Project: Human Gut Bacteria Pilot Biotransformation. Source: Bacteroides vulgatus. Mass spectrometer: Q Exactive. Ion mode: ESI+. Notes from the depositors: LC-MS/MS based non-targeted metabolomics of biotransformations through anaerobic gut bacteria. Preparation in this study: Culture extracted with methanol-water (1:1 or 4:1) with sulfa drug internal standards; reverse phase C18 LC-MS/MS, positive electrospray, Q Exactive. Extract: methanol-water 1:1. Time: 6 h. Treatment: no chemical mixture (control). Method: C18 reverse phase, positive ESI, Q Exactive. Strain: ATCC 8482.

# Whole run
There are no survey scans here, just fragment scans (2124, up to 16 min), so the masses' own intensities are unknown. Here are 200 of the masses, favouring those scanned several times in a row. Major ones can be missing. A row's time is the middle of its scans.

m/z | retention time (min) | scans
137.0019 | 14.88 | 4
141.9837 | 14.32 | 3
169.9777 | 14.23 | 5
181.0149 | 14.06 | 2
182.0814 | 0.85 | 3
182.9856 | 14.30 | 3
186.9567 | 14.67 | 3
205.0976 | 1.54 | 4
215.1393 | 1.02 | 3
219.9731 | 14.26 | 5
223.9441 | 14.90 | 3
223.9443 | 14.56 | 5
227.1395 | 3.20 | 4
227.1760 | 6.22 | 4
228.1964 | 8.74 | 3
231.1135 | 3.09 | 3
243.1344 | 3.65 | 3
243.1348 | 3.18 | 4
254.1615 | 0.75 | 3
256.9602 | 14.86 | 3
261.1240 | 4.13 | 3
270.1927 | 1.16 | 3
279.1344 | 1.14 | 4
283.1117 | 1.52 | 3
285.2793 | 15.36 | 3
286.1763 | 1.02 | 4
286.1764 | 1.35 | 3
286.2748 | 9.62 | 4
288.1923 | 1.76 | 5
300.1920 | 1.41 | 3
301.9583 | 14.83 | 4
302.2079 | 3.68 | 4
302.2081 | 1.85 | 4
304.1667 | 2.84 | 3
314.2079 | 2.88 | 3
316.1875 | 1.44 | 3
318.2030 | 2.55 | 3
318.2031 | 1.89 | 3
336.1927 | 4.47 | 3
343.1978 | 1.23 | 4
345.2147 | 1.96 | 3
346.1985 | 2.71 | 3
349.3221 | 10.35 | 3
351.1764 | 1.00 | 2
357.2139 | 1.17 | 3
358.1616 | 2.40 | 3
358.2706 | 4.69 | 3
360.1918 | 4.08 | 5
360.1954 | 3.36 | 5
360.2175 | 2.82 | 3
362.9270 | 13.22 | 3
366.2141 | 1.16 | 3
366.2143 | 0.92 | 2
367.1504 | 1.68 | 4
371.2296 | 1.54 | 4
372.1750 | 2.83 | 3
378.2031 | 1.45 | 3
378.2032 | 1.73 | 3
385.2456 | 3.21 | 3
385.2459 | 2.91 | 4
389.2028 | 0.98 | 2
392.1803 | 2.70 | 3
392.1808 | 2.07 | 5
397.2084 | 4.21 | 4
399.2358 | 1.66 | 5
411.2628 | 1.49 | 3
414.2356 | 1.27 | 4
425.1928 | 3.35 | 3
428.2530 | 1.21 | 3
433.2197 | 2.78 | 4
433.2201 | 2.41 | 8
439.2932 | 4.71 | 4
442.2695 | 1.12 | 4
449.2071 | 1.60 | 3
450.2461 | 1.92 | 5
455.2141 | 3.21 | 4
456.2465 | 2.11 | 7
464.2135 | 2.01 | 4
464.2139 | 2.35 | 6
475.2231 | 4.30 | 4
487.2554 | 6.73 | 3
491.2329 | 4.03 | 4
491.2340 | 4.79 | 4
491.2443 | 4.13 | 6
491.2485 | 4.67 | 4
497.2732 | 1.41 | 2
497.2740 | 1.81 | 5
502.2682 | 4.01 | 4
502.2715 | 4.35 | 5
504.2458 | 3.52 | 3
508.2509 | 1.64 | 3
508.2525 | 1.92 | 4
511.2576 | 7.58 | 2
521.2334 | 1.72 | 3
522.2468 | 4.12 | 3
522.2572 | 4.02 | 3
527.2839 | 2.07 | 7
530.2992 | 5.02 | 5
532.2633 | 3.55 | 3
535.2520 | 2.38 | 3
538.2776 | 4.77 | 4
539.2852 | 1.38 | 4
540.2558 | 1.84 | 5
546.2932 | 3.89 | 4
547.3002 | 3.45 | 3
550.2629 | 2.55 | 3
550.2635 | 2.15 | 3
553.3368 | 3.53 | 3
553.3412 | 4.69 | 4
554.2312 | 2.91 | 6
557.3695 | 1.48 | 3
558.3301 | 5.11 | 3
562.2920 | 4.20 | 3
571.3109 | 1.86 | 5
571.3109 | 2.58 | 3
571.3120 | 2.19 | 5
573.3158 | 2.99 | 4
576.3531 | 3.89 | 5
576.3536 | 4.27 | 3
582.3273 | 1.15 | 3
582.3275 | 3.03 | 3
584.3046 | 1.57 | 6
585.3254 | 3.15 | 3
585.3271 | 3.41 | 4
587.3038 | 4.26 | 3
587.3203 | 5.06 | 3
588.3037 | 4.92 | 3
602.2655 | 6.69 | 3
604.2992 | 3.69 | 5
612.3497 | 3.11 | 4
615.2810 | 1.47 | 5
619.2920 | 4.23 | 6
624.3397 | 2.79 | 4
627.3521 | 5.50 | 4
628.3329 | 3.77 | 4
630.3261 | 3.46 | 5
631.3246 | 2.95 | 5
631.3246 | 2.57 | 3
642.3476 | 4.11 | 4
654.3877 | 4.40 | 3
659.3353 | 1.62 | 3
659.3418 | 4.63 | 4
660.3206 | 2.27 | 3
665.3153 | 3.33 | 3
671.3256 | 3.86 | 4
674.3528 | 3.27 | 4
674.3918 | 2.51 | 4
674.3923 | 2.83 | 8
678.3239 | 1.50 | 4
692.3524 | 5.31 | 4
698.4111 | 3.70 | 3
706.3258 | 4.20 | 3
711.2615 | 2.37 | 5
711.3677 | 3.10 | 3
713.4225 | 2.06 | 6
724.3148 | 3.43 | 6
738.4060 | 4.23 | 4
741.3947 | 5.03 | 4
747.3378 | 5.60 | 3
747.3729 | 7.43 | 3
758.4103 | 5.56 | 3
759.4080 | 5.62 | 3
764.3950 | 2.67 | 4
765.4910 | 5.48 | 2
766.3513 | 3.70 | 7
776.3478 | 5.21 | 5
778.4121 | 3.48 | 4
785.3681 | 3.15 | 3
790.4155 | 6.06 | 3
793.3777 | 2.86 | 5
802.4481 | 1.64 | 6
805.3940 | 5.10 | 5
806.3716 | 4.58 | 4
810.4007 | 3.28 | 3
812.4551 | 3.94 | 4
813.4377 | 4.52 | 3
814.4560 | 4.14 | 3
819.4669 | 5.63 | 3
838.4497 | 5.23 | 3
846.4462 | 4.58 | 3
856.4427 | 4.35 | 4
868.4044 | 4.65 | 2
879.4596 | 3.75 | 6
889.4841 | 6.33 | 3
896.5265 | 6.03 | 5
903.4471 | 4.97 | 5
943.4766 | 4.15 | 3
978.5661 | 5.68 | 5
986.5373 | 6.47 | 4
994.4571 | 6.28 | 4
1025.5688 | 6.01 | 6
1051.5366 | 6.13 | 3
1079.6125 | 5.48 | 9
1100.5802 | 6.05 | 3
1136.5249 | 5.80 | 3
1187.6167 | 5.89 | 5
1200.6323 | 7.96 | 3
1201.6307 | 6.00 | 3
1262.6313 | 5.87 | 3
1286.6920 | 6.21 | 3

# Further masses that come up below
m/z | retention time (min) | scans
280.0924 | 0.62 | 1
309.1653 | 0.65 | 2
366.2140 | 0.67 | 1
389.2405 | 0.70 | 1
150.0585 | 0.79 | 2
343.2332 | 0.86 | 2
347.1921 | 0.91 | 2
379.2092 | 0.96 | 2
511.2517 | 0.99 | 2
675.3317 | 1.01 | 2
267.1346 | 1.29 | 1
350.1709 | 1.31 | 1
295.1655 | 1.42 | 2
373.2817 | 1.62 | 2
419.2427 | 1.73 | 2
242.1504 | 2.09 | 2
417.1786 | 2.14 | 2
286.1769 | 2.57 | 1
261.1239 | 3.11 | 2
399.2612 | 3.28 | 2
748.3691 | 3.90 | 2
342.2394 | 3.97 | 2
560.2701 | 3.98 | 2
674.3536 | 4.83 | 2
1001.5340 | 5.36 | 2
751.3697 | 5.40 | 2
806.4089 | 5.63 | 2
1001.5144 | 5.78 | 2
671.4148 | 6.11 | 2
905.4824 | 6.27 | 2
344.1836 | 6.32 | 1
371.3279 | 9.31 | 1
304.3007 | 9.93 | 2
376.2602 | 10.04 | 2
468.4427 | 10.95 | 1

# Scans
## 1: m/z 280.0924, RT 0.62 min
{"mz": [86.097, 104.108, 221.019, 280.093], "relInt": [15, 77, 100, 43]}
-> Glycero-3-phosphocholine, C[N+](C)(C)CCOP(=O)([O-])OCC(O)CO; C8H20NO6P, [M+Na]+. No standard was run. Confidence 0.98.
Chance of each structure for C8H20NO6P [M+Na]+:
  Glycero-3-phosphocholine, C[N+](C)(C)CCOP(=O)([O-])OCC(O)CO, p=98%
  not listed, p=2%
Peak formulas, by exact mass:
  86.097 = C5H12N+
  104.108 = C5H14NO+ choline
  221.019 = C5H11NaO6P+ (*CCOP(=O)([O-])OCC(O)CO)
  280.093 = precursor

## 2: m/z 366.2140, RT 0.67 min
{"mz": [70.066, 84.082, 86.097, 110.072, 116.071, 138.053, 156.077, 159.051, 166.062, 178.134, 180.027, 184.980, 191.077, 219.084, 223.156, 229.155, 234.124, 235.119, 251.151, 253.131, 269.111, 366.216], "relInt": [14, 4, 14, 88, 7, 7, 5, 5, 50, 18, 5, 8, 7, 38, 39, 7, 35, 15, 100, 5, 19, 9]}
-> [M+H]+ of C17H27N5O4; a weak lead is CC(C)CC(N)C(=O)NC(Cc1cnc[nH]1)C(=O)N1CCCC1C(=O)O or something close to it. Confidence 0.52.
Chance of each structure for C17H27N5O4 [M+H]+:
  CC(C)CC(N)C(=O)NC(Cc1cnc[nH]1)C(=O)N1CCCC1C(=O)O, p=39%
  CCC(C)C(N)C(=O)NC(Cc1cnc[nH]1)C(=O)N1CCCC1C(=O)O, p=17%
  not listed, p=44%
Peak formulas, by exact mass:
  70.066 = C4H8N+
  84.082 = C5H10N+
  86.097 = C5H12N+
  110.072 = C5H8N3+
  116.071 = C5H10NO2+
  156.077 = C6H10N3O2+
  166.062 = C7H8N3O2+
  178.134 = C10H16N3+
  223.156 = C11H19N4O+
  229.155 = C11H21N2O3+
  234.124 = C12H16N3O2+
  235.119 = C11H15N4O2+
  251.151 = C12H19N4O2+
  253.131 = C11H17N4O3+
  366.216 = precursor

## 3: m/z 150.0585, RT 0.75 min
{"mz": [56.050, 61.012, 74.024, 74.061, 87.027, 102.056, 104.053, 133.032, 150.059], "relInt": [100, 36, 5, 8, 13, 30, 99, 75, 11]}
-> Putatively Methionine (C5H11NO2S, [M+H]+): CSCCC(N)C(=O)O.
Peak formulas, by exact mass:
  56.050 = C3H6N+
  61.012 = C2H5S+
  74.024 = C2H4NO2+
  74.061 = C3H8NO+
  87.027 = C4H7S+
  102.056 = C4H8NO2+
  104.053 = C4H10NS+
  133.032 = C5H9O2S+
  150.059 = precursor

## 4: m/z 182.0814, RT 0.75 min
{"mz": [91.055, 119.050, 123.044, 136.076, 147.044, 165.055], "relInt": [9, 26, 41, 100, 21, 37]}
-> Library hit: Tyrosine; C9H11NO3; [M+H]+; c1(O)ccc(CC(N)C(=O)O)cc1. A positional isomer or stereoisomer could give the same spectrum.
Peak formulas, by exact mass:
  91.055 = C7H7+
  119.050 = C8H7O+
  123.044 = C7H7O2+
  136.076 = C8H10NO+
  147.044 = C9H7O2+
  165.055 = C9H9O3+

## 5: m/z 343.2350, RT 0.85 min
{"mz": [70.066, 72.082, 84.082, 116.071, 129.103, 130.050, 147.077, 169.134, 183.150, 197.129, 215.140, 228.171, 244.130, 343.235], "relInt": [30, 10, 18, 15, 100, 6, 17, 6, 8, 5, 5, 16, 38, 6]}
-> [M+H]+ of C16H30N4O4; a weak lead is Lys-Val-Pro, CC(C)C(NC(=O)C(N)CCCCN)C(=O)N1CCCC1C(=O)O or something close to it. Confidence 0.70. Likely class: Carboxylic acids and derivatives.
Peak formulas, by exact mass:
  70.066 = C4H8N+
  72.082 = C4H10N+
  84.082 = C5H10N+
  116.071 = C5H10NO2+
  129.103 = C6H13N2O+
  130.050 = C5H8NO3+
  147.077 = C5H11N2O3+
  169.134 = C9H17N2O+
  183.150 = C10H19N2O+
  197.129 = C10H17N2O2+
  215.140 = C10H19N2O3+
  228.171 = C11H22N3O2+
  244.130 = C10H18N3O4+
  343.235 = precursor

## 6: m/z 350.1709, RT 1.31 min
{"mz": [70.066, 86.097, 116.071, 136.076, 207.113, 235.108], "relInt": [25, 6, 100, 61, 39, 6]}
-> Likely Ala-Tyr-Pro, CC(N)C(=O)NC(Cc1ccc(O)cc1)C(=O)N1CCCC1C(=O)O or a close isomer (C17H23N3O5, [M+H]+). Confidence 0.72.
Peak formulas, by exact mass:
  70.066 = C4H8N+
  86.097 = C5H12N+
  116.071 = C5H10NO2+
  136.076 = C8H10NO+
  207.113 = C11H15N2O2+
  235.108 = C12H15N2O3+

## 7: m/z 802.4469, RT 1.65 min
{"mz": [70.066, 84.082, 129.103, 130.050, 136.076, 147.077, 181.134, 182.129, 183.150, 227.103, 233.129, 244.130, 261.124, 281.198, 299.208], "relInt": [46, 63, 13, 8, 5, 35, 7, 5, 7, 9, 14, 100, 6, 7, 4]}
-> Likely CC(NC(=O)C(N)CCCCN)C(=O)NC(C(=O)N1CCCC1C(=O)NC(Cc1ccc(O)cc1)C(=O)N1CCCC1C(=O)NC(CCC(N)=O)C(=O)O)C(C)C or a close isomer (C38H59N9O10, [M+H]+). Confidence 0.71. Likely class: Carboxylic acids and derivatives.
Peak formulas, by exact mass:
  70.066 = C4H8N+
  84.082 = C5H10N+
  129.103 = C6H13N2O+
  130.050 = C5H8NO3+
  136.076 = C8H10NO+
  147.077 = C5H11N2O3+
  181.134 = C10H17N2O+
  182.129 = C9H16N3O+
  183.150 = C10H19N2O+
  227.103 = C10H15N2O4+
  233.129 = C13H17N2O2+
  244.130 = C10H18N3O4+
  261.124 = C14H17N2O3+
  299.208 = C14H27N4O3+

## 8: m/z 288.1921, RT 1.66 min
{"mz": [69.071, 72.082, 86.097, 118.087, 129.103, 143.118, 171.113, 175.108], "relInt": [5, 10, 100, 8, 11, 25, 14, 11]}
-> [M+H]+ of C13H25N3O4; a weak lead is Ile-Gly-Val, CCC(C)C(N)C(=O)NCC(=O)NC(C(=O)O)C(C)C or something close to it. Confidence 0.57.
Peak formulas, by exact mass:
  69.071 = C5H9+
  72.082 = C4H10N+
  86.097 = C5H12N+
  118.087 = C5H12NO2+
  129.103 = C6H13N2O+
  143.118 = C7H15N2O+
  171.113 = C8H15N2O2+
  175.108 = C7H15N2O3+

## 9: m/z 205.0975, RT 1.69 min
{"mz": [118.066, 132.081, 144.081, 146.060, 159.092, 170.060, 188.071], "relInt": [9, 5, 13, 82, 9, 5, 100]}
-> [M+H]+ of Tryptophan (C11H12N2O2); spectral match. NC(Cc1c[nH]c2ccccc12)C(=O)O Ambiguous: O=C(O)CNCc1c[nH]c2ccccc12 fits too.
Peak formulas, by exact mass:
  118.066 = C8H8N+
  132.081 = C9H10N+
  144.081 = C10H10N+
  146.060 = C9H8NO+
  159.092 = C10H11N2+
  170.060 = C11H8NO+
  188.071 = C11H10NO2+

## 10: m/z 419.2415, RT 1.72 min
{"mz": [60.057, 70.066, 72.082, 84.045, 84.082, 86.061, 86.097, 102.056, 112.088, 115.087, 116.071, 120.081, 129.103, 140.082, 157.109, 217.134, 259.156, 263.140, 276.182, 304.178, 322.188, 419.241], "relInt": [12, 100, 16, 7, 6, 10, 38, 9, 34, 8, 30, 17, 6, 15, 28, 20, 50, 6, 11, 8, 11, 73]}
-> Likely Arg-Phe-Pro, NC(N)=NCCCC(N)C(=O)NC(Cc1ccccc1)C(=O)N1CCCC1C(=O)O or a close isomer (C20H30N6O4, [M+H]+). Confidence 0.73. Likely class: Carboxylic acids and derivatives.
Peak formulas, by exact mass:
  70.066 = C4H8N+
  72.082 = C4H10N+
  84.045 = C4H6NO+
  84.082 = C5H10N+
  86.061 = C4H8NO+
  86.097 = C5H12N+
  102.056 = C4H8NO2+
  112.088 = C5H10N3+
  115.087 = C5H11N2O+
  116.071 = C5H10NO2+
  120.081 = C8H10N+
  129.103 = C6H13N2O+
  140.082 = C6H10N3O+
  157.109 = C6H13N4O+
  217.134 = C13H17N2O+
  259.156 = C14H19N4O+
  263.140 = C14H19N2O3+
  276.182 = C14H22N5O+
  304.178 = C15H22N5O2+
  322.188 = C15H24N5O3+
  419.241 = precursor

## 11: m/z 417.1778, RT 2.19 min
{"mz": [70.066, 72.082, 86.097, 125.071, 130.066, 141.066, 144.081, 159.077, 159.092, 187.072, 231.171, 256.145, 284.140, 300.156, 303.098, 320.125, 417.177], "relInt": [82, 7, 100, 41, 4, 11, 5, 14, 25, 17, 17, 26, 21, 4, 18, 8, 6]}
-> Likely O=C(O)CC(NC(=O)C(Cc1c[nH]c2ccccc12)NC(=O)C1CCCN1)C(=O)O or a close isomer (C20H24N4O6, [M+H]+). Confidence 0.73. Likely class: Peptidomimetics.
Peak formulas, by exact mass:
  70.066 = C4H8N+
  72.082 = C4H10N+
  86.097 = C5H12N+
  125.071 = C6H9N2O+
  130.066 = C9H8N+
  141.066 = C6H9N2O2+
  144.081 = C10H10N+
  159.077 = C6H11N2O3+
  159.092 = C10H11N2+
  187.072 = C7H11N2O4+
  256.145 = C15H18N3O+
  284.140 = C16H18N3O2+
  303.098 = C15H15N2O5+
  320.125 = C15H18N3O5+
  417.177 = precursor

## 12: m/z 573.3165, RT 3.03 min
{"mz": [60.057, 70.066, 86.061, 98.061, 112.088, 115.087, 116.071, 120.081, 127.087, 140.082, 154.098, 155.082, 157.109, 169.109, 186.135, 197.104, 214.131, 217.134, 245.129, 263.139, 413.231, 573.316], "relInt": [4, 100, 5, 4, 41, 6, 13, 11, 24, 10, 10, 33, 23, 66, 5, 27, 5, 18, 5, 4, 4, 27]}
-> [M+H]+ of C27H40N8O6; a weak lead is NC(N)=NCCCC(N)C(=O)NCC(=O)N1CCCC1C(=O)NC(Cc1ccccc1)C(=O)N1CCCC1C(=O)O or something close to it. Confidence 0.52. Likely class: Polypeptides.
Chance of each structure for C27H40N8O6 [M+H]+:
  NC(N)=NCCCC(N)C(=O)NCC(=O)N1CCCC1C(=O)NC(Cc1ccccc1)C(=O)N1CCCC1C(=O)O, p=14%
  not listed, p=86%
Peak formulas, by exact mass:
  70.066 = C4H8N+
  86.061 = C4H8NO+
  98.061 = C5H8NO+
  112.088 = C5H10N3+
  115.087 = C5H11N2O+
  116.071 = C5H10NO2+
  120.081 = C8H10N+
  127.087 = C6H11N2O+
  140.082 = C6H10N3O+
  154.098 = C7H12N3O+
  155.082 = C7H11N2O2+
  157.109 = C6H13N4O+
  169.109 = C7H13N4O+
  186.135 = C7H16N5O+
  197.104 = C8H13N4O2+
  214.131 = C8H16N5O2+
  217.134 = C13H17N2O+
  245.129 = C14H17N2O2+
  263.139 = C14H19N2O3+
  413.231 = C21H29N6O3+
  573.316 = precursor

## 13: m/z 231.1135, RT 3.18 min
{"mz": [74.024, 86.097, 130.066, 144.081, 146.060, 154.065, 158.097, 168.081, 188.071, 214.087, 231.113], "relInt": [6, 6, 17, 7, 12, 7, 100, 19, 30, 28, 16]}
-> Level 2: Tetrahydroharman-3-carboxylic acid | C13H14N2O2 | [M+H]+ | CC1NC(C(=O)O)Cc2c1[nH]c1ccccc21.
Peak formulas, by exact mass:
  74.024 = C2H4NO2+
  130.066 = C9H8N+ indolylmethyl (quinolinium)
  144.081 = C10H10N+
  146.060 = C9H8NO+
  154.065 = C11H8N+
  158.097 = C11H12N+
  168.081 = C12H10N+
  188.071 = C11H10NO2+
  214.087 = C13H12NO2+
  231.113 = precursor

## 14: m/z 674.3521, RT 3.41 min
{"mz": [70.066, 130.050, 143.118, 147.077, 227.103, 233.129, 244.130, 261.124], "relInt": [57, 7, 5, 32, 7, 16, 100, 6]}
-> [M+H]+ of C32H47N7O9; a weak lead is CC(N)C(=O)NC(C(=O)N1CCCC1C(=O)NC(Cc1ccc(O)cc1)C(=O)N1CCCC1C(=O)NC(CCC(N)=O)C(=O)O)C(C)C or something close to it. Confidence 0.56. Likely class: Carboxylic acids and derivatives.
Peak formulas, by exact mass:
  70.066 = C4H8N+
  130.050 = C5H8NO3+
  143.118 = C7H15N2O+
  147.077 = C5H11N2O3+
  227.103 = C10H15N2O4+
  233.129 = C13H17N2O2+
  244.130 = C10H18N3O4+
  261.124 = C14H17N2O3+

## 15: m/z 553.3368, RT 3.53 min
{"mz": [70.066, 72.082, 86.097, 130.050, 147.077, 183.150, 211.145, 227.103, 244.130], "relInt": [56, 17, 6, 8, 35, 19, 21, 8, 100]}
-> [M+H]+ of C26H44N6O7; a weak lead is CC(C)CC(N)C(=O)N1CCCC1C(=O)NC(C(=O)N1CCCC1C(=O)NC(CCC(N)=O)C(=O)O)C(C)C or something close to it. Confidence 0.55.
Peak formulas, by exact mass:
  70.066 = C4H8N+
  72.082 = C4H10N+
  86.097 = C5H12N+
  130.050 = C5H8NO3+
  147.077 = C5H11N2O3+
  183.150 = C10H19N2O+
  211.145 = C11H19N2O2+
  227.103 = C10H15N2O4+
  244.130 = C10H18N3O4+

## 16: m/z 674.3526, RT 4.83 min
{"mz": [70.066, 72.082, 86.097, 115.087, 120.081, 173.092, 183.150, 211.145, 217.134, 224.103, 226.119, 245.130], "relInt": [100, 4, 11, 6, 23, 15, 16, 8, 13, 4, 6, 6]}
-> [M+H]+ of C32H47N7O9; a weak lead is CC(C)C(NC(=O)C(CO)NC(=O)C(CCC(N)=O)NC(=O)C1CCCN1C(=O)C1CCCN1C(=O)C(N)Cc1ccccc1)C(=O)O or something close to it. Confidence 0.67.
Peak formulas, by exact mass:
  70.066 = C4H8N+
  72.082 = C4H10N+
  86.097 = C5H12N+
  115.087 = C5H11N2O+
  120.081 = C8H10N+
  173.092 = C7H13N2O3+
  183.150 = C10H19N2O+
  211.145 = C11H19N2O2+
  217.134 = C13H17N2O+
  224.103 = C10H14N3O3+
  226.119 = C10H16N3O3+
  245.130 = C14H17N2O2+

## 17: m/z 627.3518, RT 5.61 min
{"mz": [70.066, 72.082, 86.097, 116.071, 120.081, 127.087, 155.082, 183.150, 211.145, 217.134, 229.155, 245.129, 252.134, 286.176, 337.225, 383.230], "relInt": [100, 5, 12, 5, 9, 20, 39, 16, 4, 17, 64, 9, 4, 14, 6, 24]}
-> Likely Isoleucine, L-prolyl-phenylalanyl-prolylglycyl-prolyl-, CCC(C)C(NC(=O)C1CCCN1C(=O)CNC(=O)C1CCCN1C(=O)C(Cc1ccccc1)NC(=O)C1CCCN1)C(=O)O or a close isomer (C32H46N6O7, [M+H]+). Confidence 0.74.
Peak formulas, by exact mass:
  70.066 = C4H8N+
  72.082 = C4H10N+
  86.097 = C5H12N+
  116.071 = C5H10NO2+
  120.081 = C8H10N+
  127.087 = C6H11N2O+
  155.082 = C7H11N2O2+
  183.150 = C10H19N2O+
  211.145 = C11H19N2O2+
  217.134 = C13H17N2O+
  229.155 = C11H21N2O3+
  245.129 = C14H17N2O2+
  252.134 = C12H18N3O3+
  286.176 = C13H24N3O4+
  383.230 = C18H31N4O5+

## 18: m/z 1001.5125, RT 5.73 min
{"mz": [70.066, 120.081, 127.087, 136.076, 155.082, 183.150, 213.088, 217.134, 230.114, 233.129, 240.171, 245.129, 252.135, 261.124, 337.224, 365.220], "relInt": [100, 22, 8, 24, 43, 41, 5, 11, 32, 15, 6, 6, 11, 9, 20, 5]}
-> [M+H]+ of C50H68N10O12; a weak lead is CCC(C)C(NC(=O)C1CCCN1C(=O)CNC(=O)C1CCCN1C(=O)C(Cc1ccccc1)NC(=O)C1CCCN1C(=O)C(N)Cc1ccc(O)cc1)C(=O)N1CCCC1C(=O)NC(CC(N)=O)C(=O)O or something close to it. Confidence 0.51.
Chance of each structure for C50H68N10O12 [M+H]+:
  CCC(C)C(NC(=O)C1CCCN1C(=O)CNC(=O)C1CCCN1C(=O)C(Cc1ccccc1)NC(=O)C1CCCN1C(=O)C(N)Cc1ccc(O)cc1)C(=O)N1CCCC1C(=O)NC(CC(N)=O)C(=O)O, p=41%
  not listed, p=59%
Peak formulas, by exact mass:
  70.066 = C4H8N+
  120.081 = C8H10N+
  127.087 = C6H11N2O+
  136.076 = C8H10NO+
  155.082 = C7H11N2O2+
  183.150 = C10H19N2O+
  213.088 = C9H13N2O4+
  217.134 = C13H17N2O+
  230.114 = C9H16N3O4+
  233.129 = C13H17N2O2+
  240.171 = C12H22N3O2+
  245.129 = C14H17N2O2+
  252.135 = C12H18N3O3+
  261.124 = C14H17N2O3+

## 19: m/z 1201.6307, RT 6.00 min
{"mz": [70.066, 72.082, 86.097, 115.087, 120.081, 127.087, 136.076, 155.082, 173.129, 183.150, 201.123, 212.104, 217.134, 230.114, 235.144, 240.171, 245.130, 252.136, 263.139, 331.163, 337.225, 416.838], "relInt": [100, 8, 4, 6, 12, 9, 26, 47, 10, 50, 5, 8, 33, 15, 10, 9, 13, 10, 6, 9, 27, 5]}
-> [M+H]+ of C59H84N12O15; a weak lead is CCC(C)C(NC(=O)C1CCCN1C(=O)CNC(=O)C1CCCN1C(=O)C(Cc1ccccc1)NC(=O)C1CCCN1C(=O)C(N)Cc1ccc(O)cc1)C(=O)N1CCCC1C(=O)NC(CC(N)=O)C(=O)NC(CO)C(=O)NC(CC(C)C)C(=O)O or something close to it. Confidence 0.52.
Peak formulas, by exact mass:
  70.066 = C4H8N+
  72.082 = C4H10N+
  86.097 = C5H12N+
  115.087 = C5H11N2O+
  120.081 = C8H10N+
  127.087 = C6H11N2O+
  136.076 = C8H10NO+
  155.082 = C7H11N2O2+
  173.129 = C8H17N2O2+
  183.150 = C10H19N2O+
  212.104 = C9H14N3O3+
  217.134 = C13H17N2O+
  230.114 = C9H16N3O4+
  235.144 = C13H19N2O2+
  240.171 = C12H22N3O2+
  245.130 = C14H17N2O2+
  252.136 = C12H18N3O3+
  263.139 = C14H19N2O3+

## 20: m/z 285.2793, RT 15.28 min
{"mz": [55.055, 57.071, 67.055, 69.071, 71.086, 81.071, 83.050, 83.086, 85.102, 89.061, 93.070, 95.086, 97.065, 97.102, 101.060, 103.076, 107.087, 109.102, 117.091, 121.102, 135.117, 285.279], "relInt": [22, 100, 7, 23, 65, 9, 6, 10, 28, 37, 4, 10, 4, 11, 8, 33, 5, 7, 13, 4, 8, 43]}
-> Likely stearic acid, CCCCCCCCCCCCCCCCCC(=O)O or a close isomer (C18H36O2, [M+H]+). Confidence 0.83. Likely class: Fatty Acyls.
Chance of each structure for C18H36O2 [M+H]+:
  stearic acid, CCCCCCCCCCCCCCCCCC(=O)O, p=40%
  ethyl hexadecanoate, CCCCCCCCCCCCCCCC(=O)OCC, p=6%
  not listed, p=54%
Peak formulas, by exact mass:
  55.055 = C4H7+
  57.071 = C4H9+
  67.055 = C5H7+
  69.071 = C5H9+
  71.086 = C5H11+
  81.071 = C6H9+
  83.050 = C5H7O+
  83.086 = C6H11+
  85.102 = C6H13+
  93.070 = C7H9+
  95.086 = C7H11+
  97.065 = C6H9O+
  97.102 = C7H13+
  101.060 = C5H9O2+
  103.076 = C5H11O2+
  107.087 = C8H11+
  109.102 = C8H13+
  117.091 = C6H13O2+
  121.102 = C9H13+
  135.117 = C10H15+
  285.279 = precursor

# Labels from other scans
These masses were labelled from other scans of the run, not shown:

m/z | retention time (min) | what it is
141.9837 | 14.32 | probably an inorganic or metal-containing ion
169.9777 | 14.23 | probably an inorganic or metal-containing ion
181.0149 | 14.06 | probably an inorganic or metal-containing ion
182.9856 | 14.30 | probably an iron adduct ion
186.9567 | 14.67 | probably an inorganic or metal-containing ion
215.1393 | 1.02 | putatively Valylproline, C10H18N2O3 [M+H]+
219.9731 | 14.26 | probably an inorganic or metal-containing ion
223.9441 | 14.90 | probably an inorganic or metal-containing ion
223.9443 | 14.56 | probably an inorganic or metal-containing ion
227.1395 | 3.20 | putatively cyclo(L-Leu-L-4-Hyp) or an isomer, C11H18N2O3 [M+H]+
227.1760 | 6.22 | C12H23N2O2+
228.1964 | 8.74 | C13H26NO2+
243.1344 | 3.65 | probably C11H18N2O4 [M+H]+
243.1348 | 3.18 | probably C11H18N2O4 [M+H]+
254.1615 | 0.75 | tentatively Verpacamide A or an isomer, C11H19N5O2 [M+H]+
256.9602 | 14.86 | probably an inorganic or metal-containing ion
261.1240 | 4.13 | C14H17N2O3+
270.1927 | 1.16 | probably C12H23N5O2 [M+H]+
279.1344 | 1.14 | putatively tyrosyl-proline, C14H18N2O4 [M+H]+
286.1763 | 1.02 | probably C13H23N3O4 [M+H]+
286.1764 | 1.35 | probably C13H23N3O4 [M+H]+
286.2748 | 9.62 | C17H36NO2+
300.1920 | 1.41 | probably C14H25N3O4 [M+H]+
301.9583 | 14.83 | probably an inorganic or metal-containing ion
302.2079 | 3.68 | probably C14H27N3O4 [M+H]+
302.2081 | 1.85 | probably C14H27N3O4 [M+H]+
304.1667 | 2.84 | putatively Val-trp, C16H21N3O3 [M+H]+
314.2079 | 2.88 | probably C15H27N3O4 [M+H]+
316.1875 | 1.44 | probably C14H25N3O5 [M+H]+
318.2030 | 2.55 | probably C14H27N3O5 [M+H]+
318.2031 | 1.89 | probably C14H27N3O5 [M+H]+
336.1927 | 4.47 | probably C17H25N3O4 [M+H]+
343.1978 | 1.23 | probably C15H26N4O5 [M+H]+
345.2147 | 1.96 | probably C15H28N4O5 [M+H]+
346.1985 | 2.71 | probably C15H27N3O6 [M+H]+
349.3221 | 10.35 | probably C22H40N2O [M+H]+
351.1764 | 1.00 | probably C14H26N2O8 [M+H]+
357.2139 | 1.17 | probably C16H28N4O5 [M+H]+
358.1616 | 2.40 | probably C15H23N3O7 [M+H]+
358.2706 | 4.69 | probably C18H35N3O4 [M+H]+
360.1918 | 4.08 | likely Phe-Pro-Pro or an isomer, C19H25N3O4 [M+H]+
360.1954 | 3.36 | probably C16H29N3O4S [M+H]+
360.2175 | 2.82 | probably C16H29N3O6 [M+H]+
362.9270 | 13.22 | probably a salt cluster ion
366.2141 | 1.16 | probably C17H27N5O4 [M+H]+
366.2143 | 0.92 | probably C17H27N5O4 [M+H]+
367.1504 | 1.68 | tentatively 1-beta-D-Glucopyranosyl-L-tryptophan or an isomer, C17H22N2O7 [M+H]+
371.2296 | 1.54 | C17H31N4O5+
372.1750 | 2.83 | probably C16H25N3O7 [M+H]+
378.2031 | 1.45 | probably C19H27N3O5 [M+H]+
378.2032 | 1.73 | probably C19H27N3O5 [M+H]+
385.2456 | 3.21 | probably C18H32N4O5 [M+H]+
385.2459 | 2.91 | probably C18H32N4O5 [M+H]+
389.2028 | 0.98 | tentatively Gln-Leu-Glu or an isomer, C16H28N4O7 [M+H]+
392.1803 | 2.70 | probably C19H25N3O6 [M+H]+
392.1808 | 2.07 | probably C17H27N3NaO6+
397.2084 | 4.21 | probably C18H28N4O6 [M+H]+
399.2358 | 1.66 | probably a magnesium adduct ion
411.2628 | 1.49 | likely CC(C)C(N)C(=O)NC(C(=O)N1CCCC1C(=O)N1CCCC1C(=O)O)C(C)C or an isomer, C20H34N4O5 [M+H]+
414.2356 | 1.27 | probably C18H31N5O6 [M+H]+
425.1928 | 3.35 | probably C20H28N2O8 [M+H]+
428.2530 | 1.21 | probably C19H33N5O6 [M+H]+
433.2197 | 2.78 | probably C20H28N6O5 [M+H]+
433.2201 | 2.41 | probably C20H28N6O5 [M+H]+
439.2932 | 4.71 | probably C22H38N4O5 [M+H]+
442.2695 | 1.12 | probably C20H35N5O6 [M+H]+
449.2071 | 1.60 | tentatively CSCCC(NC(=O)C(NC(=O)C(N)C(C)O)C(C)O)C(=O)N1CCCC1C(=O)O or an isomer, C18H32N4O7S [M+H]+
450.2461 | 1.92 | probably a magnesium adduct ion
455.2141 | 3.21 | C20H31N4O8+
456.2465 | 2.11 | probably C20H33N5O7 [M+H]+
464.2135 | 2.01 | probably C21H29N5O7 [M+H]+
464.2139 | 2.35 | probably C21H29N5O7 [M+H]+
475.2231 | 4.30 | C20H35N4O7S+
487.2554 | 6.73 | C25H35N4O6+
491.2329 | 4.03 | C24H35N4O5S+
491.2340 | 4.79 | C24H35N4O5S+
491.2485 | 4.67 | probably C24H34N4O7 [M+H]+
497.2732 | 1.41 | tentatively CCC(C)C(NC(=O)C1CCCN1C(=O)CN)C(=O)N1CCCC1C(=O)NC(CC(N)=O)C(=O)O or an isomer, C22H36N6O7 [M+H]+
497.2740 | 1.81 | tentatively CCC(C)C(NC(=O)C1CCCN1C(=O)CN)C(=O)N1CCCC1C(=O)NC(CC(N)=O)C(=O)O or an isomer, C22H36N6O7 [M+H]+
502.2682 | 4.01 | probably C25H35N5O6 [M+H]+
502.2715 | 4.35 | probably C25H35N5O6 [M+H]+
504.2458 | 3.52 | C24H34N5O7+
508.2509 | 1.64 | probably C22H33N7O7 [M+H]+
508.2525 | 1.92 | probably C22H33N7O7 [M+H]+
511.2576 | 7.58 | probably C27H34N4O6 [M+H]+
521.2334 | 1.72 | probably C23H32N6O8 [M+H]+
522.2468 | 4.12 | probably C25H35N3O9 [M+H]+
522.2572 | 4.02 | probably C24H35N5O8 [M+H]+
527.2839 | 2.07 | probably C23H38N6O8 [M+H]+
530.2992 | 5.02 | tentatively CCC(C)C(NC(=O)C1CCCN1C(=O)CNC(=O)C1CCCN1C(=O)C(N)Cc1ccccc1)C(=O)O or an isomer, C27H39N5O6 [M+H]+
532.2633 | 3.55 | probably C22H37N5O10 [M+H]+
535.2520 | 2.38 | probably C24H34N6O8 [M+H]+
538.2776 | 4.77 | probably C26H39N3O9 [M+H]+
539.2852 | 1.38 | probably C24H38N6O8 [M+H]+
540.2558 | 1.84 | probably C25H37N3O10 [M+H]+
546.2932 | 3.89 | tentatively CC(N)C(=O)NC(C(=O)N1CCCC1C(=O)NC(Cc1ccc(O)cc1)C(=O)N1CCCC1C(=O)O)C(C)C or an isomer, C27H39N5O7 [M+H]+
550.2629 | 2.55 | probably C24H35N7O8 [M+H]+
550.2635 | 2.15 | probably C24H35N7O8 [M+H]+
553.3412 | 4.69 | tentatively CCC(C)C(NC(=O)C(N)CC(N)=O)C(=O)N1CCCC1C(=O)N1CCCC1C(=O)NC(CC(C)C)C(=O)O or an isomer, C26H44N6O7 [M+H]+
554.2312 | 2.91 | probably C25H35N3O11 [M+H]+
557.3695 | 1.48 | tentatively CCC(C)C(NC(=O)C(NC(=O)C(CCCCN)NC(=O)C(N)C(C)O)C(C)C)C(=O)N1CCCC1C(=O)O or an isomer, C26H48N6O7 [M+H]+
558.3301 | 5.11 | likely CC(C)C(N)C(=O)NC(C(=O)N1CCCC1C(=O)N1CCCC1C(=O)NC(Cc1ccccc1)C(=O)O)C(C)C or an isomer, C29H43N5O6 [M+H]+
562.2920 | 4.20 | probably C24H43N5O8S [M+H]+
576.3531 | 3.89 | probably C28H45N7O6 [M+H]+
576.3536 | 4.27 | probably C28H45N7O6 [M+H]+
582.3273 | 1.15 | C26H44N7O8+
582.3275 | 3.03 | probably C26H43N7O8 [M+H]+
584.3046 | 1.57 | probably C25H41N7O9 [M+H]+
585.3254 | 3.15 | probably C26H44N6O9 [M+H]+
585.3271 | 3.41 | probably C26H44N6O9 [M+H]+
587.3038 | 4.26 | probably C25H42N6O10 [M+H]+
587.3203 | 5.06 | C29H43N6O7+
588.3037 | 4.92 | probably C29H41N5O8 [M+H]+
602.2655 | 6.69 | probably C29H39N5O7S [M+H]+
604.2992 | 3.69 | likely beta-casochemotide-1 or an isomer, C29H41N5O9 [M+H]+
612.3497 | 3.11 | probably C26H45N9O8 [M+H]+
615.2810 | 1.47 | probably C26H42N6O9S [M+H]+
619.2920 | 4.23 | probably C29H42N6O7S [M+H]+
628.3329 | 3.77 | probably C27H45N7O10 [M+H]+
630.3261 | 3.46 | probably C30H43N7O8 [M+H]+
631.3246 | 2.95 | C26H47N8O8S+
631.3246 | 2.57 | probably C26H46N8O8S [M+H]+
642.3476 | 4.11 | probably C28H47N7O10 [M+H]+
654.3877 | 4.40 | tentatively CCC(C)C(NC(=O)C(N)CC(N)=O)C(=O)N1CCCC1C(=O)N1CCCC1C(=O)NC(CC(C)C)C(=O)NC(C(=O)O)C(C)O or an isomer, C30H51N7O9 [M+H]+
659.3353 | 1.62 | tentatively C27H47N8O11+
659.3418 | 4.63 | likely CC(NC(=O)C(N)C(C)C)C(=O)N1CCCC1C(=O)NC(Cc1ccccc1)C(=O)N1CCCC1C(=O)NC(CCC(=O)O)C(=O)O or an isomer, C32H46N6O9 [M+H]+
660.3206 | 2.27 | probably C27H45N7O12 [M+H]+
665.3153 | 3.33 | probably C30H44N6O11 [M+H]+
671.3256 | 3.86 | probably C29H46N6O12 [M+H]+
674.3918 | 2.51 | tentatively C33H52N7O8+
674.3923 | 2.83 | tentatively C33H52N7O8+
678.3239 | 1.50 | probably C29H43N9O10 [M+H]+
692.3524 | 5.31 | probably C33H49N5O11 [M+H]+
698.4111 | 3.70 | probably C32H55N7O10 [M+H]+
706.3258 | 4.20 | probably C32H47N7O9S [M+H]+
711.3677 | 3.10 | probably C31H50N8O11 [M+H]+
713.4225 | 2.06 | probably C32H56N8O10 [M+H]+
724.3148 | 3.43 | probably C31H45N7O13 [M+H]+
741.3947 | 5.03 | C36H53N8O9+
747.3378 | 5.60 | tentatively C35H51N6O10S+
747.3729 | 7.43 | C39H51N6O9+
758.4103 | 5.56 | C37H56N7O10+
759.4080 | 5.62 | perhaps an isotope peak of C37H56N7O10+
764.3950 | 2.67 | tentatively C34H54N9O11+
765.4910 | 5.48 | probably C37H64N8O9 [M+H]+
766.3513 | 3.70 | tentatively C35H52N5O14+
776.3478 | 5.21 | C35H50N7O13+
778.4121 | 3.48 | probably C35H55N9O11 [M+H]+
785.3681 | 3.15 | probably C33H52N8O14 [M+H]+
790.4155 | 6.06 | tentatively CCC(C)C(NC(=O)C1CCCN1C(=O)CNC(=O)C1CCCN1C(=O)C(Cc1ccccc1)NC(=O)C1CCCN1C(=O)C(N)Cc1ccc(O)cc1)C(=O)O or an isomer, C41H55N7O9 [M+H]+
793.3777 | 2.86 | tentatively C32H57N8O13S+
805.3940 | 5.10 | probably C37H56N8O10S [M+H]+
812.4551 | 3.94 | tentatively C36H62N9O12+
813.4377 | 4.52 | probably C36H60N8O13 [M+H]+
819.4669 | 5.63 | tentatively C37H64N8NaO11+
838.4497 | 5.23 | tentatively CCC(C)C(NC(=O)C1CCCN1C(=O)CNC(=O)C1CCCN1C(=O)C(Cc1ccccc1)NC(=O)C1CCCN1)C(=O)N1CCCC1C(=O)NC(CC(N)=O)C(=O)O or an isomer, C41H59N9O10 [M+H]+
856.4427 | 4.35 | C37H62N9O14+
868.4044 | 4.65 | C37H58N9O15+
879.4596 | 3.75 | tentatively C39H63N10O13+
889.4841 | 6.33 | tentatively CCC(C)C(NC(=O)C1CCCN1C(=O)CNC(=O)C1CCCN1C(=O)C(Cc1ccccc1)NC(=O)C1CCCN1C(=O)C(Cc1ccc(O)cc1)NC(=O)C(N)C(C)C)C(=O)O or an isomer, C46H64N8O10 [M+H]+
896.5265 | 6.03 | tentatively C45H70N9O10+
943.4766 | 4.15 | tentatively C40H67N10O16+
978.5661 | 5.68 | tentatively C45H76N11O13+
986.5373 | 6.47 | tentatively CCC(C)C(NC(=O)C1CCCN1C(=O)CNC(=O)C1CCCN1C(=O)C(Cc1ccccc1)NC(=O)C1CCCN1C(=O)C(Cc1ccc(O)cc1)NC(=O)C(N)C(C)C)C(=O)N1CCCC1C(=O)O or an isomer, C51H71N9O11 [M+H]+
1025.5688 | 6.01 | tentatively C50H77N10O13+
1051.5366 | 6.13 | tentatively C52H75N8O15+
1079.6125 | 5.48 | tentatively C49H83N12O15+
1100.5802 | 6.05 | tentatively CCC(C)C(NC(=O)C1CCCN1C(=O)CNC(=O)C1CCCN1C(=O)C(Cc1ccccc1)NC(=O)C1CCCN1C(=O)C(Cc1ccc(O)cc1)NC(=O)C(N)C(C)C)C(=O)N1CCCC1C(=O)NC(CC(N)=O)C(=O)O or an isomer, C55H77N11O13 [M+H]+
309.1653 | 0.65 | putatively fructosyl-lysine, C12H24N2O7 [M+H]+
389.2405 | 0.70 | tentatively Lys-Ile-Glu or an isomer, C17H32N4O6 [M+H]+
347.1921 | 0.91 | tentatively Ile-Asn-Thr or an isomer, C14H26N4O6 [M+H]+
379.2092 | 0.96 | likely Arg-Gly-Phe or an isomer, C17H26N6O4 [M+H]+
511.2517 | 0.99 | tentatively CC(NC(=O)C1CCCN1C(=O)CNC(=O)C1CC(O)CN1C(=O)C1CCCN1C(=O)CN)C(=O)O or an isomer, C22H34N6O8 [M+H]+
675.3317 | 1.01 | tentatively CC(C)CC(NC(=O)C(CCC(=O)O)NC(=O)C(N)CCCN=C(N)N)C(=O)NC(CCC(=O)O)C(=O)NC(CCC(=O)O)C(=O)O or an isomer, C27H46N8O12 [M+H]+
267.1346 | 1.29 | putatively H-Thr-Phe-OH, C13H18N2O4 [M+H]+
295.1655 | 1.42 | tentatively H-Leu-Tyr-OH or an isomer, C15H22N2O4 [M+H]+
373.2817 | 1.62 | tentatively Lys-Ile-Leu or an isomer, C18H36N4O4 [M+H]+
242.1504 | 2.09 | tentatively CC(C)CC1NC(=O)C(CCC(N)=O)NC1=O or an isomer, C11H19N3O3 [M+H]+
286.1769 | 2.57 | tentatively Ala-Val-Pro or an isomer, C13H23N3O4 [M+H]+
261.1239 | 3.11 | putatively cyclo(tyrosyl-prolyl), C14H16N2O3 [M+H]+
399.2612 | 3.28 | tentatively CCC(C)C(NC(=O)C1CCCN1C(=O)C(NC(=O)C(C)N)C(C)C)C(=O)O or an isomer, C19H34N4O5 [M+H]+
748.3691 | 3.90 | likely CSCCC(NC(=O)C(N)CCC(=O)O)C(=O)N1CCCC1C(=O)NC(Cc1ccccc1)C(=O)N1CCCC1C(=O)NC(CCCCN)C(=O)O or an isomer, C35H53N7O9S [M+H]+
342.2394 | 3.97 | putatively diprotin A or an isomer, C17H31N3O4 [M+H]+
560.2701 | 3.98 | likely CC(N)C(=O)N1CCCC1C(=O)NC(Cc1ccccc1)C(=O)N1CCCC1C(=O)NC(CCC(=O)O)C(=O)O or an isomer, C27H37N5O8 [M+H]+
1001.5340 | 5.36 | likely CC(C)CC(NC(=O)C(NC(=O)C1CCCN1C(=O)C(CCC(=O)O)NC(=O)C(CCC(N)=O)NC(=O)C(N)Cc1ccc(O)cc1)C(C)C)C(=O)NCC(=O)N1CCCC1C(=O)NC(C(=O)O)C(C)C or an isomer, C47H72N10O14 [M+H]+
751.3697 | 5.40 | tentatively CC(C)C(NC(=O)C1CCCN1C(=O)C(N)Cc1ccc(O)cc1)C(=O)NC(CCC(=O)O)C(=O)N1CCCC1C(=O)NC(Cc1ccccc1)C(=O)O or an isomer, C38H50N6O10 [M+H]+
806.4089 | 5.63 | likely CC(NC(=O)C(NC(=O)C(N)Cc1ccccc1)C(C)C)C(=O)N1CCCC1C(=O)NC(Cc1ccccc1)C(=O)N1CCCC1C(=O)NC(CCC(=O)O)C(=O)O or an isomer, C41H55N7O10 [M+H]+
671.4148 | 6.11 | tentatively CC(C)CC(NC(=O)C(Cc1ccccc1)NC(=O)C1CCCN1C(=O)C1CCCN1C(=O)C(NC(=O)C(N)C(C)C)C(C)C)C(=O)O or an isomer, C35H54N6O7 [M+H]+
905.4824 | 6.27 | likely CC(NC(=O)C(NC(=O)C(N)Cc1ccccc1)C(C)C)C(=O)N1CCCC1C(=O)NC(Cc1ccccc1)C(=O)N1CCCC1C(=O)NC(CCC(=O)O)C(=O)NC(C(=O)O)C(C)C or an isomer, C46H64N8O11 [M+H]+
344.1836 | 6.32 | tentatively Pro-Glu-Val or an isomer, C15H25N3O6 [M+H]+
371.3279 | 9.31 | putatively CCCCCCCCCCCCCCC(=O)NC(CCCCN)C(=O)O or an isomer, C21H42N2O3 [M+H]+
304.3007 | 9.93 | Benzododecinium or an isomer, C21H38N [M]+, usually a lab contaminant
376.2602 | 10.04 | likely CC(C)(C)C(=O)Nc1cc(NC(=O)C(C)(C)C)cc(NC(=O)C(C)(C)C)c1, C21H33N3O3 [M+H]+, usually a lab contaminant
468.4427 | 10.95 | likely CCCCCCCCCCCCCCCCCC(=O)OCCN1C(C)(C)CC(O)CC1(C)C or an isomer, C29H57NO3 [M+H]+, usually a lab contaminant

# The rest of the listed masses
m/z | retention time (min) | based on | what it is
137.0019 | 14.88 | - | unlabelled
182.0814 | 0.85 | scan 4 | putatively Tyrosine, C9H11NO3 [M+H]+
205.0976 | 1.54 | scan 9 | putatively Tryptophan or an isomer, C11H12N2O2 [M+H]+
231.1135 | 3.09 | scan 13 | putatively Tetrahydroharman-3-carboxylic acid, C13H14N2O2 [M+H]+
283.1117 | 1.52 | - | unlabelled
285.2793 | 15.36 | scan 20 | likely stearic acid or an isomer, C18H36O2 [M+H]+
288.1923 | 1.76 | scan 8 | tentatively Ile-Gly-Val or an isomer, C13H25N3O4 [M+H]+
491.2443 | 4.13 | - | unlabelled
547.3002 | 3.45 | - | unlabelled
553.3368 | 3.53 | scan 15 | tentatively CC(C)CC(N)C(=O)N1CCCC1C(=O)NC(C(=O)N1CCCC1C(=O)NC(CCC(N)=O)C(=O)O)C(C)C or an isomer, C26H44N6O7 [M+H]+
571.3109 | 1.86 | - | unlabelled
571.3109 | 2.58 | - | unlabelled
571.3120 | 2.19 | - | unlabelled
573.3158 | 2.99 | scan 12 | tentatively NC(N)=NCCCC(N)C(=O)NCC(=O)N1CCCC1C(=O)NC(Cc1ccccc1)C(=O)N1CCCC1C(=O)O or an isomer, C27H40N8O6 [M+H]+
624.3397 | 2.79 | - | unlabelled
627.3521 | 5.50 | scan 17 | likely Isoleucine, L-prolyl-phenylalanyl-prolylglycyl-prolyl- or an isomer, C32H46N6O7 [M+H]+
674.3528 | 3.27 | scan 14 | tentatively CC(N)C(=O)NC(C(=O)N1CCCC1C(=O)NC(Cc1ccc(O)cc1)C(=O)N1CCCC1C(=O)NC(CCC(N)=O)C(=O)O)C(C)C or an isomer, C32H47N7O9 [M+H]+
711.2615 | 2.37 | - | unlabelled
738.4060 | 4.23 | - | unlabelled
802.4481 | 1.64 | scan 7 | likely CC(NC(=O)C(N)CCCCN)C(=O)NC(C(=O)N1CCCC1C(=O)NC(Cc1ccc(O)cc1)C(=O)N1CCCC1C(=O)NC(CCC(N)=O)C(=O)O)C(C)C or an isomer, C38H59N9O10 [M+H]+
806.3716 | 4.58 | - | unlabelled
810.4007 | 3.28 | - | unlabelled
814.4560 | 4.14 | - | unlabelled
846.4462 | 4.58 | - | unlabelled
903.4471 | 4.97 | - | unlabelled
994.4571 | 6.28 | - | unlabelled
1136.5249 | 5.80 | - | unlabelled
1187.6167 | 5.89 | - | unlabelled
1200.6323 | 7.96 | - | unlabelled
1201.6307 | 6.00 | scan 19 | tentatively CCC(C)C(NC(=O)C1CCCN1C(=O)CNC(=O)C1CCCN1C(=O)C(Cc1ccccc1)NC(=O)C1CCCN1C(=O)C(N)Cc1ccc(O)cc1)C(=O)N1CCCC1C(=O)NC(CC(N)=O)C(=O)NC(CO)C(=O)NC(CC(C)C)C(=O)O or an isomer, C59H84N12O15 [M+H]+
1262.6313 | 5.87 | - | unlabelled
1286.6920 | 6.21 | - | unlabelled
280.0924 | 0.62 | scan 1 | Glycero-3-phosphocholine, C8H20NO6P [M+Na]+
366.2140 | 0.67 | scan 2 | tentatively CC(C)CC(N)C(=O)NC(Cc1cnc[nH]1)C(=O)N1CCCC1C(=O)O or an isomer, C17H27N5O4 [M+H]+
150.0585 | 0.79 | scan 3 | putatively Methionine, C5H11NO2S [M+H]+
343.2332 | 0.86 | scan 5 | tentatively Lys-Val-Pro or an isomer, C16H30N4O4 [M+H]+
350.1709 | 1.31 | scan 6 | likely Ala-Tyr-Pro or an isomer, C17H23N3O5 [M+H]+
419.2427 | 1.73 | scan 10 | likely Arg-Phe-Pro or an isomer, C20H30N6O4 [M+H]+
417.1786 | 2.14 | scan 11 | likely O=C(O)CC(NC(=O)C(Cc1c[nH]c2ccccc12)NC(=O)C1CCCN1)C(=O)O or an isomer, C20H24N4O6 [M+H]+
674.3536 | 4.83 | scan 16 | tentatively CC(C)C(NC(=O)C(CO)NC(=O)C(CCC(N)=O)NC(=O)C1CCCN1C(=O)C1CCCN1C(=O)C(N)Cc1ccccc1)C(=O)O or an isomer, C32H47N7O9 [M+H]+
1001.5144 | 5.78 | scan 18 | tentatively CCC(C)C(NC(=O)C1CCCN1C(=O)CNC(=O)C1CCCN1C(=O)C(Cc1ccccc1)NC(=O)C1CCCN1C(=O)C(N)Cc1ccc(O)cc1)C(=O)N1CCCC1C(=O)NC(CC(N)=O)C(=O)O or an isomer, C50H68N10O12 [M+H]+

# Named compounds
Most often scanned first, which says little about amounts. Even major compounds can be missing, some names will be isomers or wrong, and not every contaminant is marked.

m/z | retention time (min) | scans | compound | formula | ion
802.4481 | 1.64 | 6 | likely CC(NC(=O)C(N)CCCCN)C(=O)NC(C(=O)N1CCCC1C(=O)NC(Cc1ccc(O)cc1)C(=O)N1CCCC1C(=O)NC(CCC(N)=O)C(=O)O)C(C)C or an isomer | C38H59N9O10 | [M+H]+
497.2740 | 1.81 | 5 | tentatively CCC(C)C(NC(=O)C1CCCN1C(=O)CN)C(=O)N1CCCC1C(=O)NC(CC(N)=O)C(=O)O or an isomer | C22H36N6O7 | [M+H]+
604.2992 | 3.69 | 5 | likely beta-casochemotide-1 or an isomer | C29H41N5O9 | [M+H]+
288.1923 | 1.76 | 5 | tentatively Ile-Gly-Val or an isomer | C13H25N3O4 | [M+H]+
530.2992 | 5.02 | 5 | tentatively CCC(C)C(NC(=O)C1CCCN1C(=O)CNC(=O)C1CCCN1C(=O)C(N)Cc1ccccc1)C(=O)O or an isomer | C27H39N5O6 | [M+H]+
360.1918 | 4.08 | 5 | likely Phe-Pro-Pro or an isomer | C19H25N3O4 | [M+H]+
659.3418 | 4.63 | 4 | likely CC(NC(=O)C(N)C(C)C)C(=O)N1CCCC1C(=O)NC(Cc1ccccc1)C(=O)N1CCCC1C(=O)NC(CCC(=O)O)C(=O)O or an isomer | C32H46N6O9 | [M+H]+
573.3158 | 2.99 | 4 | tentatively NC(N)=NCCCC(N)C(=O)NCC(=O)N1CCCC1C(=O)NC(Cc1ccccc1)C(=O)N1CCCC1C(=O)O or an isomer | C27H40N8O6 | [M+H]+
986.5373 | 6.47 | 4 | tentatively CCC(C)C(NC(=O)C1CCCN1C(=O)CNC(=O)C1CCCN1C(=O)C(Cc1ccccc1)NC(=O)C1CCCN1C(=O)C(Cc1ccc(O)cc1)NC(=O)C(N)C(C)C)C(=O)N1CCCC1C(=O)O or an isomer | C51H71N9O11 | [M+H]+
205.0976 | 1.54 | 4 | putatively Tryptophan or an isomer | C11H12N2O2 | [M+H]+
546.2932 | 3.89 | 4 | tentatively CC(N)C(=O)NC(C(=O)N1CCCC1C(=O)NC(Cc1ccc(O)cc1)C(=O)N1CCCC1C(=O)O)C(C)C or an isomer | C27H39N5O7 | [M+H]+
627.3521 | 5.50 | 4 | likely Isoleucine, L-prolyl-phenylalanyl-prolylglycyl-prolyl- or an isomer | C32H46N6O7 | [M+H]+
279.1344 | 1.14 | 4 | putatively tyrosyl-proline | C14H18N2O4 | [M+H]+
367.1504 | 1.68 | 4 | tentatively 1-beta-D-Glucopyranosyl-L-tryptophan or an isomer | C17H22N2O7 | [M+H]+
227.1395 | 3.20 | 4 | putatively cyclo(L-Leu-L-4-Hyp) or an isomer | C11H18N2O3 | [M+H]+
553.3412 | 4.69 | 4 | tentatively CCC(C)C(NC(=O)C(N)CC(N)=O)C(=O)N1CCCC1C(=O)N1CCCC1C(=O)NC(CC(C)C)C(=O)O or an isomer | C26H44N6O7 | [M+H]+
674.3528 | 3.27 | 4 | tentatively CC(N)C(=O)NC(C(=O)N1CCCC1C(=O)NC(Cc1ccc(O)cc1)C(=O)N1CCCC1C(=O)NC(CCC(N)=O)C(=O)O)C(C)C or an isomer | C32H47N7O9 | [M+H]+
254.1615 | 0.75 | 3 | tentatively Verpacamide A or an isomer | C11H19N5O2 | [M+H]+
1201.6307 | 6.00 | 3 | tentatively CCC(C)C(NC(=O)C1CCCN1C(=O)CNC(=O)C1CCCN1C(=O)C(Cc1ccccc1)NC(=O)C1CCCN1C(=O)C(N)Cc1ccc(O)cc1)C(=O)N1CCCC1C(=O)NC(CC(N)=O)C(=O)NC(CO)C(=O)NC(CC(C)C)C(=O)O or an isomer | C59H84N12O15 | [M+H]+
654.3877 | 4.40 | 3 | tentatively CCC(C)C(NC(=O)C(N)CC(N)=O)C(=O)N1CCCC1C(=O)N1CCCC1C(=O)NC(CC(C)C)C(=O)NC(C(=O)O)C(C)O or an isomer | C30H51N7O9 | [M+H]+
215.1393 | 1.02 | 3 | putatively Valylproline | C10H18N2O3 | [M+H]+
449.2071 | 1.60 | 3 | tentatively CSCCC(NC(=O)C(NC(=O)C(N)C(C)O)C(C)O)C(=O)N1CCCC1C(=O)O or an isomer | C18H32N4O7S | [M+H]+
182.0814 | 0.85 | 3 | putatively Tyrosine | C9H11NO3 | [M+H]+
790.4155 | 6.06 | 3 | tentatively CCC(C)C(NC(=O)C1CCCN1C(=O)CNC(=O)C1CCCN1C(=O)C(Cc1ccccc1)NC(=O)C1CCCN1C(=O)C(N)Cc1ccc(O)cc1)C(=O)O or an isomer | C41H55N7O9 | [M+H]+
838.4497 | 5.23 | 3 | tentatively CCC(C)C(NC(=O)C1CCCN1C(=O)CNC(=O)C1CCCN1C(=O)C(Cc1ccccc1)NC(=O)C1CCCN1)C(=O)N1CCCC1C(=O)NC(CC(N)=O)C(=O)O or an isomer | C41H59N9O10 | [M+H]+
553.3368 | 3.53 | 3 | tentatively CC(C)CC(N)C(=O)N1CCCC1C(=O)NC(C(=O)N1CCCC1C(=O)NC(CCC(N)=O)C(=O)O)C(C)C or an isomer | C26H44N6O7 | [M+H]+
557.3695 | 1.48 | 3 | tentatively CCC(C)C(NC(=O)C(NC(=O)C(CCCCN)NC(=O)C(N)C(C)O)C(C)C)C(=O)N1CCCC1C(=O)O or an isomer | C26H48N6O7 | [M+H]+
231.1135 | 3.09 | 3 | putatively Tetrahydroharman-3-carboxylic acid | C13H14N2O2 | [M+H]+
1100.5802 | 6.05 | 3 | tentatively CCC(C)C(NC(=O)C1CCCN1C(=O)CNC(=O)C1CCCN1C(=O)C(Cc1ccccc1)NC(=O)C1CCCN1C(=O)C(Cc1ccc(O)cc1)NC(=O)C(N)C(C)C)C(=O)N1CCCC1C(=O)NC(CC(N)=O)C(=O)O or an isomer | C55H77N11O13 | [M+H]+
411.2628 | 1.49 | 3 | likely CC(C)C(N)C(=O)NC(C(=O)N1CCCC1C(=O)N1CCCC1C(=O)O)C(C)C or an isomer | C20H34N4O5 | [M+H]+
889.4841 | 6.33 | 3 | tentatively CCC(C)C(NC(=O)C1CCCN1C(=O)CNC(=O)C1CCCN1C(=O)C(Cc1ccccc1)NC(=O)C1CCCN1C(=O)C(Cc1ccc(O)cc1)NC(=O)C(N)C(C)C)C(=O)O or an isomer | C46H64N8O10 | [M+H]+
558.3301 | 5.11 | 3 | likely CC(C)C(N)C(=O)NC(C(=O)N1CCCC1C(=O)N1CCCC1C(=O)NC(Cc1ccccc1)C(=O)O)C(C)C or an isomer | C29H43N5O6 | [M+H]+
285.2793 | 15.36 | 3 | likely stearic acid or an isomer | C18H36O2 | [M+H]+
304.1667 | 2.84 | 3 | putatively Val-trp | C16H21N3O3 | [M+H]+
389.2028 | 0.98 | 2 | tentatively Gln-Leu-Glu or an isomer | C16H28N4O7 | [M+H]+
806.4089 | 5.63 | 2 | likely CC(NC(=O)C(NC(=O)C(N)Cc1ccccc1)C(C)C)C(=O)N1CCCC1C(=O)NC(Cc1ccccc1)C(=O)N1CCCC1C(=O)NC(CCC(=O)O)C(=O)O or an isomer | C41H55N7O10 | [M+H]+
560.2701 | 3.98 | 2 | likely CC(N)C(=O)N1CCCC1C(=O)NC(Cc1ccccc1)C(=O)N1CCCC1C(=O)NC(CCC(=O)O)C(=O)O or an isomer | C27H37N5O8 | [M+H]+
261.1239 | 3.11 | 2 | putatively cyclo(tyrosyl-prolyl) | C14H16N2O3 | [M+H]+
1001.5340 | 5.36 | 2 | likely CC(C)CC(NC(=O)C(NC(=O)C1CCCN1C(=O)C(CCC(=O)O)NC(=O)C(CCC(N)=O)NC(=O)C(N)Cc1ccc(O)cc1)C(C)C)C(=O)NCC(=O)N1CCCC1C(=O)NC(C(=O)O)C(C)C or an isomer | C47H72N10O14 | [M+H]+
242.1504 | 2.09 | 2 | tentatively CC(C)CC1NC(=O)C(CCC(N)=O)NC1=O or an isomer | C11H19N3O3 | [M+H]+
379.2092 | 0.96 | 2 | likely Arg-Gly-Phe or an isomer | C17H26N6O4 | [M+H]+
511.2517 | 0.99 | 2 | tentatively CC(NC(=O)C1CCCN1C(=O)CNC(=O)C1CC(O)CN1C(=O)C1CCCN1C(=O)CN)C(=O)O or an isomer | C22H34N6O8 | [M+H]+
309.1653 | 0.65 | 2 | putatively fructosyl-lysine | C12H24N2O7 | [M+H]+
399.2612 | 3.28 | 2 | tentatively CCC(C)C(NC(=O)C1CCCN1C(=O)C(NC(=O)C(C)N)C(C)C)C(=O)O or an isomer | C19H34N4O5 | [M+H]+
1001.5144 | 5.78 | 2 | tentatively CCC(C)C(NC(=O)C1CCCN1C(=O)CNC(=O)C1CCCN1C(=O)C(Cc1ccccc1)NC(=O)C1CCCN1C(=O)C(N)Cc1ccc(O)cc1)C(=O)N1CCCC1C(=O)NC(CC(N)=O)C(=O)O or an isomer | C50H68N10O12 | [M+H]+
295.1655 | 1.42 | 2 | tentatively H-Leu-Tyr-OH or an isomer | C15H22N2O4 | [M+H]+
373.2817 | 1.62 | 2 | tentatively Lys-Ile-Leu or an isomer | C18H36N4O4 | [M+H]+
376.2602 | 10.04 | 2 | likely CC(C)(C)C(=O)Nc1cc(NC(=O)C(C)(C)C)cc(NC(=O)C(C)(C)C)c1, usually a lab contaminant | C21H33N3O3 | [M+H]+
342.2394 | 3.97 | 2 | putatively diprotin A or an isomer | C17H31N3O4 | [M+H]+
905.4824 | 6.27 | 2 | likely CC(NC(=O)C(NC(=O)C(N)Cc1ccccc1)C(C)C)C(=O)N1CCCC1C(=O)NC(Cc1ccccc1)C(=O)N1CCCC1C(=O)NC(CCC(=O)O)C(=O)NC(C(=O)O)C(C)C or an isomer | C46H64N8O11 | [M+H]+
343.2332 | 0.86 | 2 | tentatively Lys-Val-Pro or an isomer | C16H30N4O4 | [M+H]+
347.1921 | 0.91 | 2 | tentatively Ile-Asn-Thr or an isomer | C14H26N4O6 | [M+H]+
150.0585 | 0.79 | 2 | putatively Methionine | C5H11NO2S | [M+H]+
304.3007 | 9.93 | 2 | Benzododecinium or an isomer, usually a lab contaminant | C21H38N | [M]+
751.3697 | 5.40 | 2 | tentatively CC(C)C(NC(=O)C1CCCN1C(=O)C(N)Cc1ccc(O)cc1)C(=O)NC(CCC(=O)O)C(=O)N1CCCC1C(=O)NC(Cc1ccccc1)C(=O)O or an isomer | C38H50N6O10 | [M+H]+
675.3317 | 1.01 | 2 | tentatively CC(C)CC(NC(=O)C(CCC(=O)O)NC(=O)C(N)CCCN=C(N)N)C(=O)NC(CCC(=O)O)C(=O)NC(CCC(=O)O)C(=O)O or an isomer | C27H46N8O12 | [M+H]+
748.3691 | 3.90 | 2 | likely CSCCC(NC(=O)C(N)CCC(=O)O)C(=O)N1CCCC1C(=O)NC(Cc1ccccc1)C(=O)N1CCCC1C(=O)NC(CCCCN)C(=O)O or an isomer | C35H53N7O9S | [M+H]+
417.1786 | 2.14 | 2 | likely O=C(O)CC(NC(=O)C(Cc1c[nH]c2ccccc12)NC(=O)C1CCCN1)C(=O)O or an isomer | C20H24N4O6 | [M+H]+
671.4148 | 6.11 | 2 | tentatively CC(C)CC(NC(=O)C(Cc1ccccc1)NC(=O)C1CCCN1C(=O)C1CCCN1C(=O)C(NC(=O)C(N)C(C)C)C(C)C)C(=O)O or an isomer | C35H54N6O7 | [M+H]+
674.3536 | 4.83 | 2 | tentatively CC(C)C(NC(=O)C(CO)NC(=O)C(CCC(N)=O)NC(=O)C1CCCN1C(=O)C1CCCN1C(=O)C(N)Cc1ccccc1)C(=O)O or an isomer | C32H47N7O9 | [M+H]+
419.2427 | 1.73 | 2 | likely Arg-Phe-Pro or an isomer | C20H30N6O4 | [M+H]+
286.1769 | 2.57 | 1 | tentatively Ala-Val-Pro or an isomer | C13H23N3O4 | [M+H]+
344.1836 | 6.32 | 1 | tentatively Pro-Glu-Val or an isomer | C15H25N3O6 | [M+H]+
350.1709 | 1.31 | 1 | likely Ala-Tyr-Pro or an isomer | C17H23N3O5 | [M+H]+
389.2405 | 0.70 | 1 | tentatively Lys-Ile-Glu or an isomer | C17H32N4O6 | [M+H]+
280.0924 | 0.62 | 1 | Glycero-3-phosphocholine | C8H20NO6P | [M+Na]+
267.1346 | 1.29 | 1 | putatively H-Thr-Phe-OH | C13H18N2O4 | [M+H]+
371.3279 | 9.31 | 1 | putatively CCCCCCCCCCCCCCC(=O)NC(CCCCN)C(=O)O or an isomer | C21H42N2O3 | [M+H]+
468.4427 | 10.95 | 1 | likely CCCCCCCCCCCCCCCCCC(=O)OCCN1C(C)(C)CC(O)CC1(C)C or an isomer, usually a lab contaminant | C29H57NO3 | [M+H]+
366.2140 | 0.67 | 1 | tentatively CC(C)CC(N)C(=O)NC(Cc1cnc[nH]1)C(=O)N1CCCC1C(=O)O or an isomer | C17H27N5O4 | [M+H]+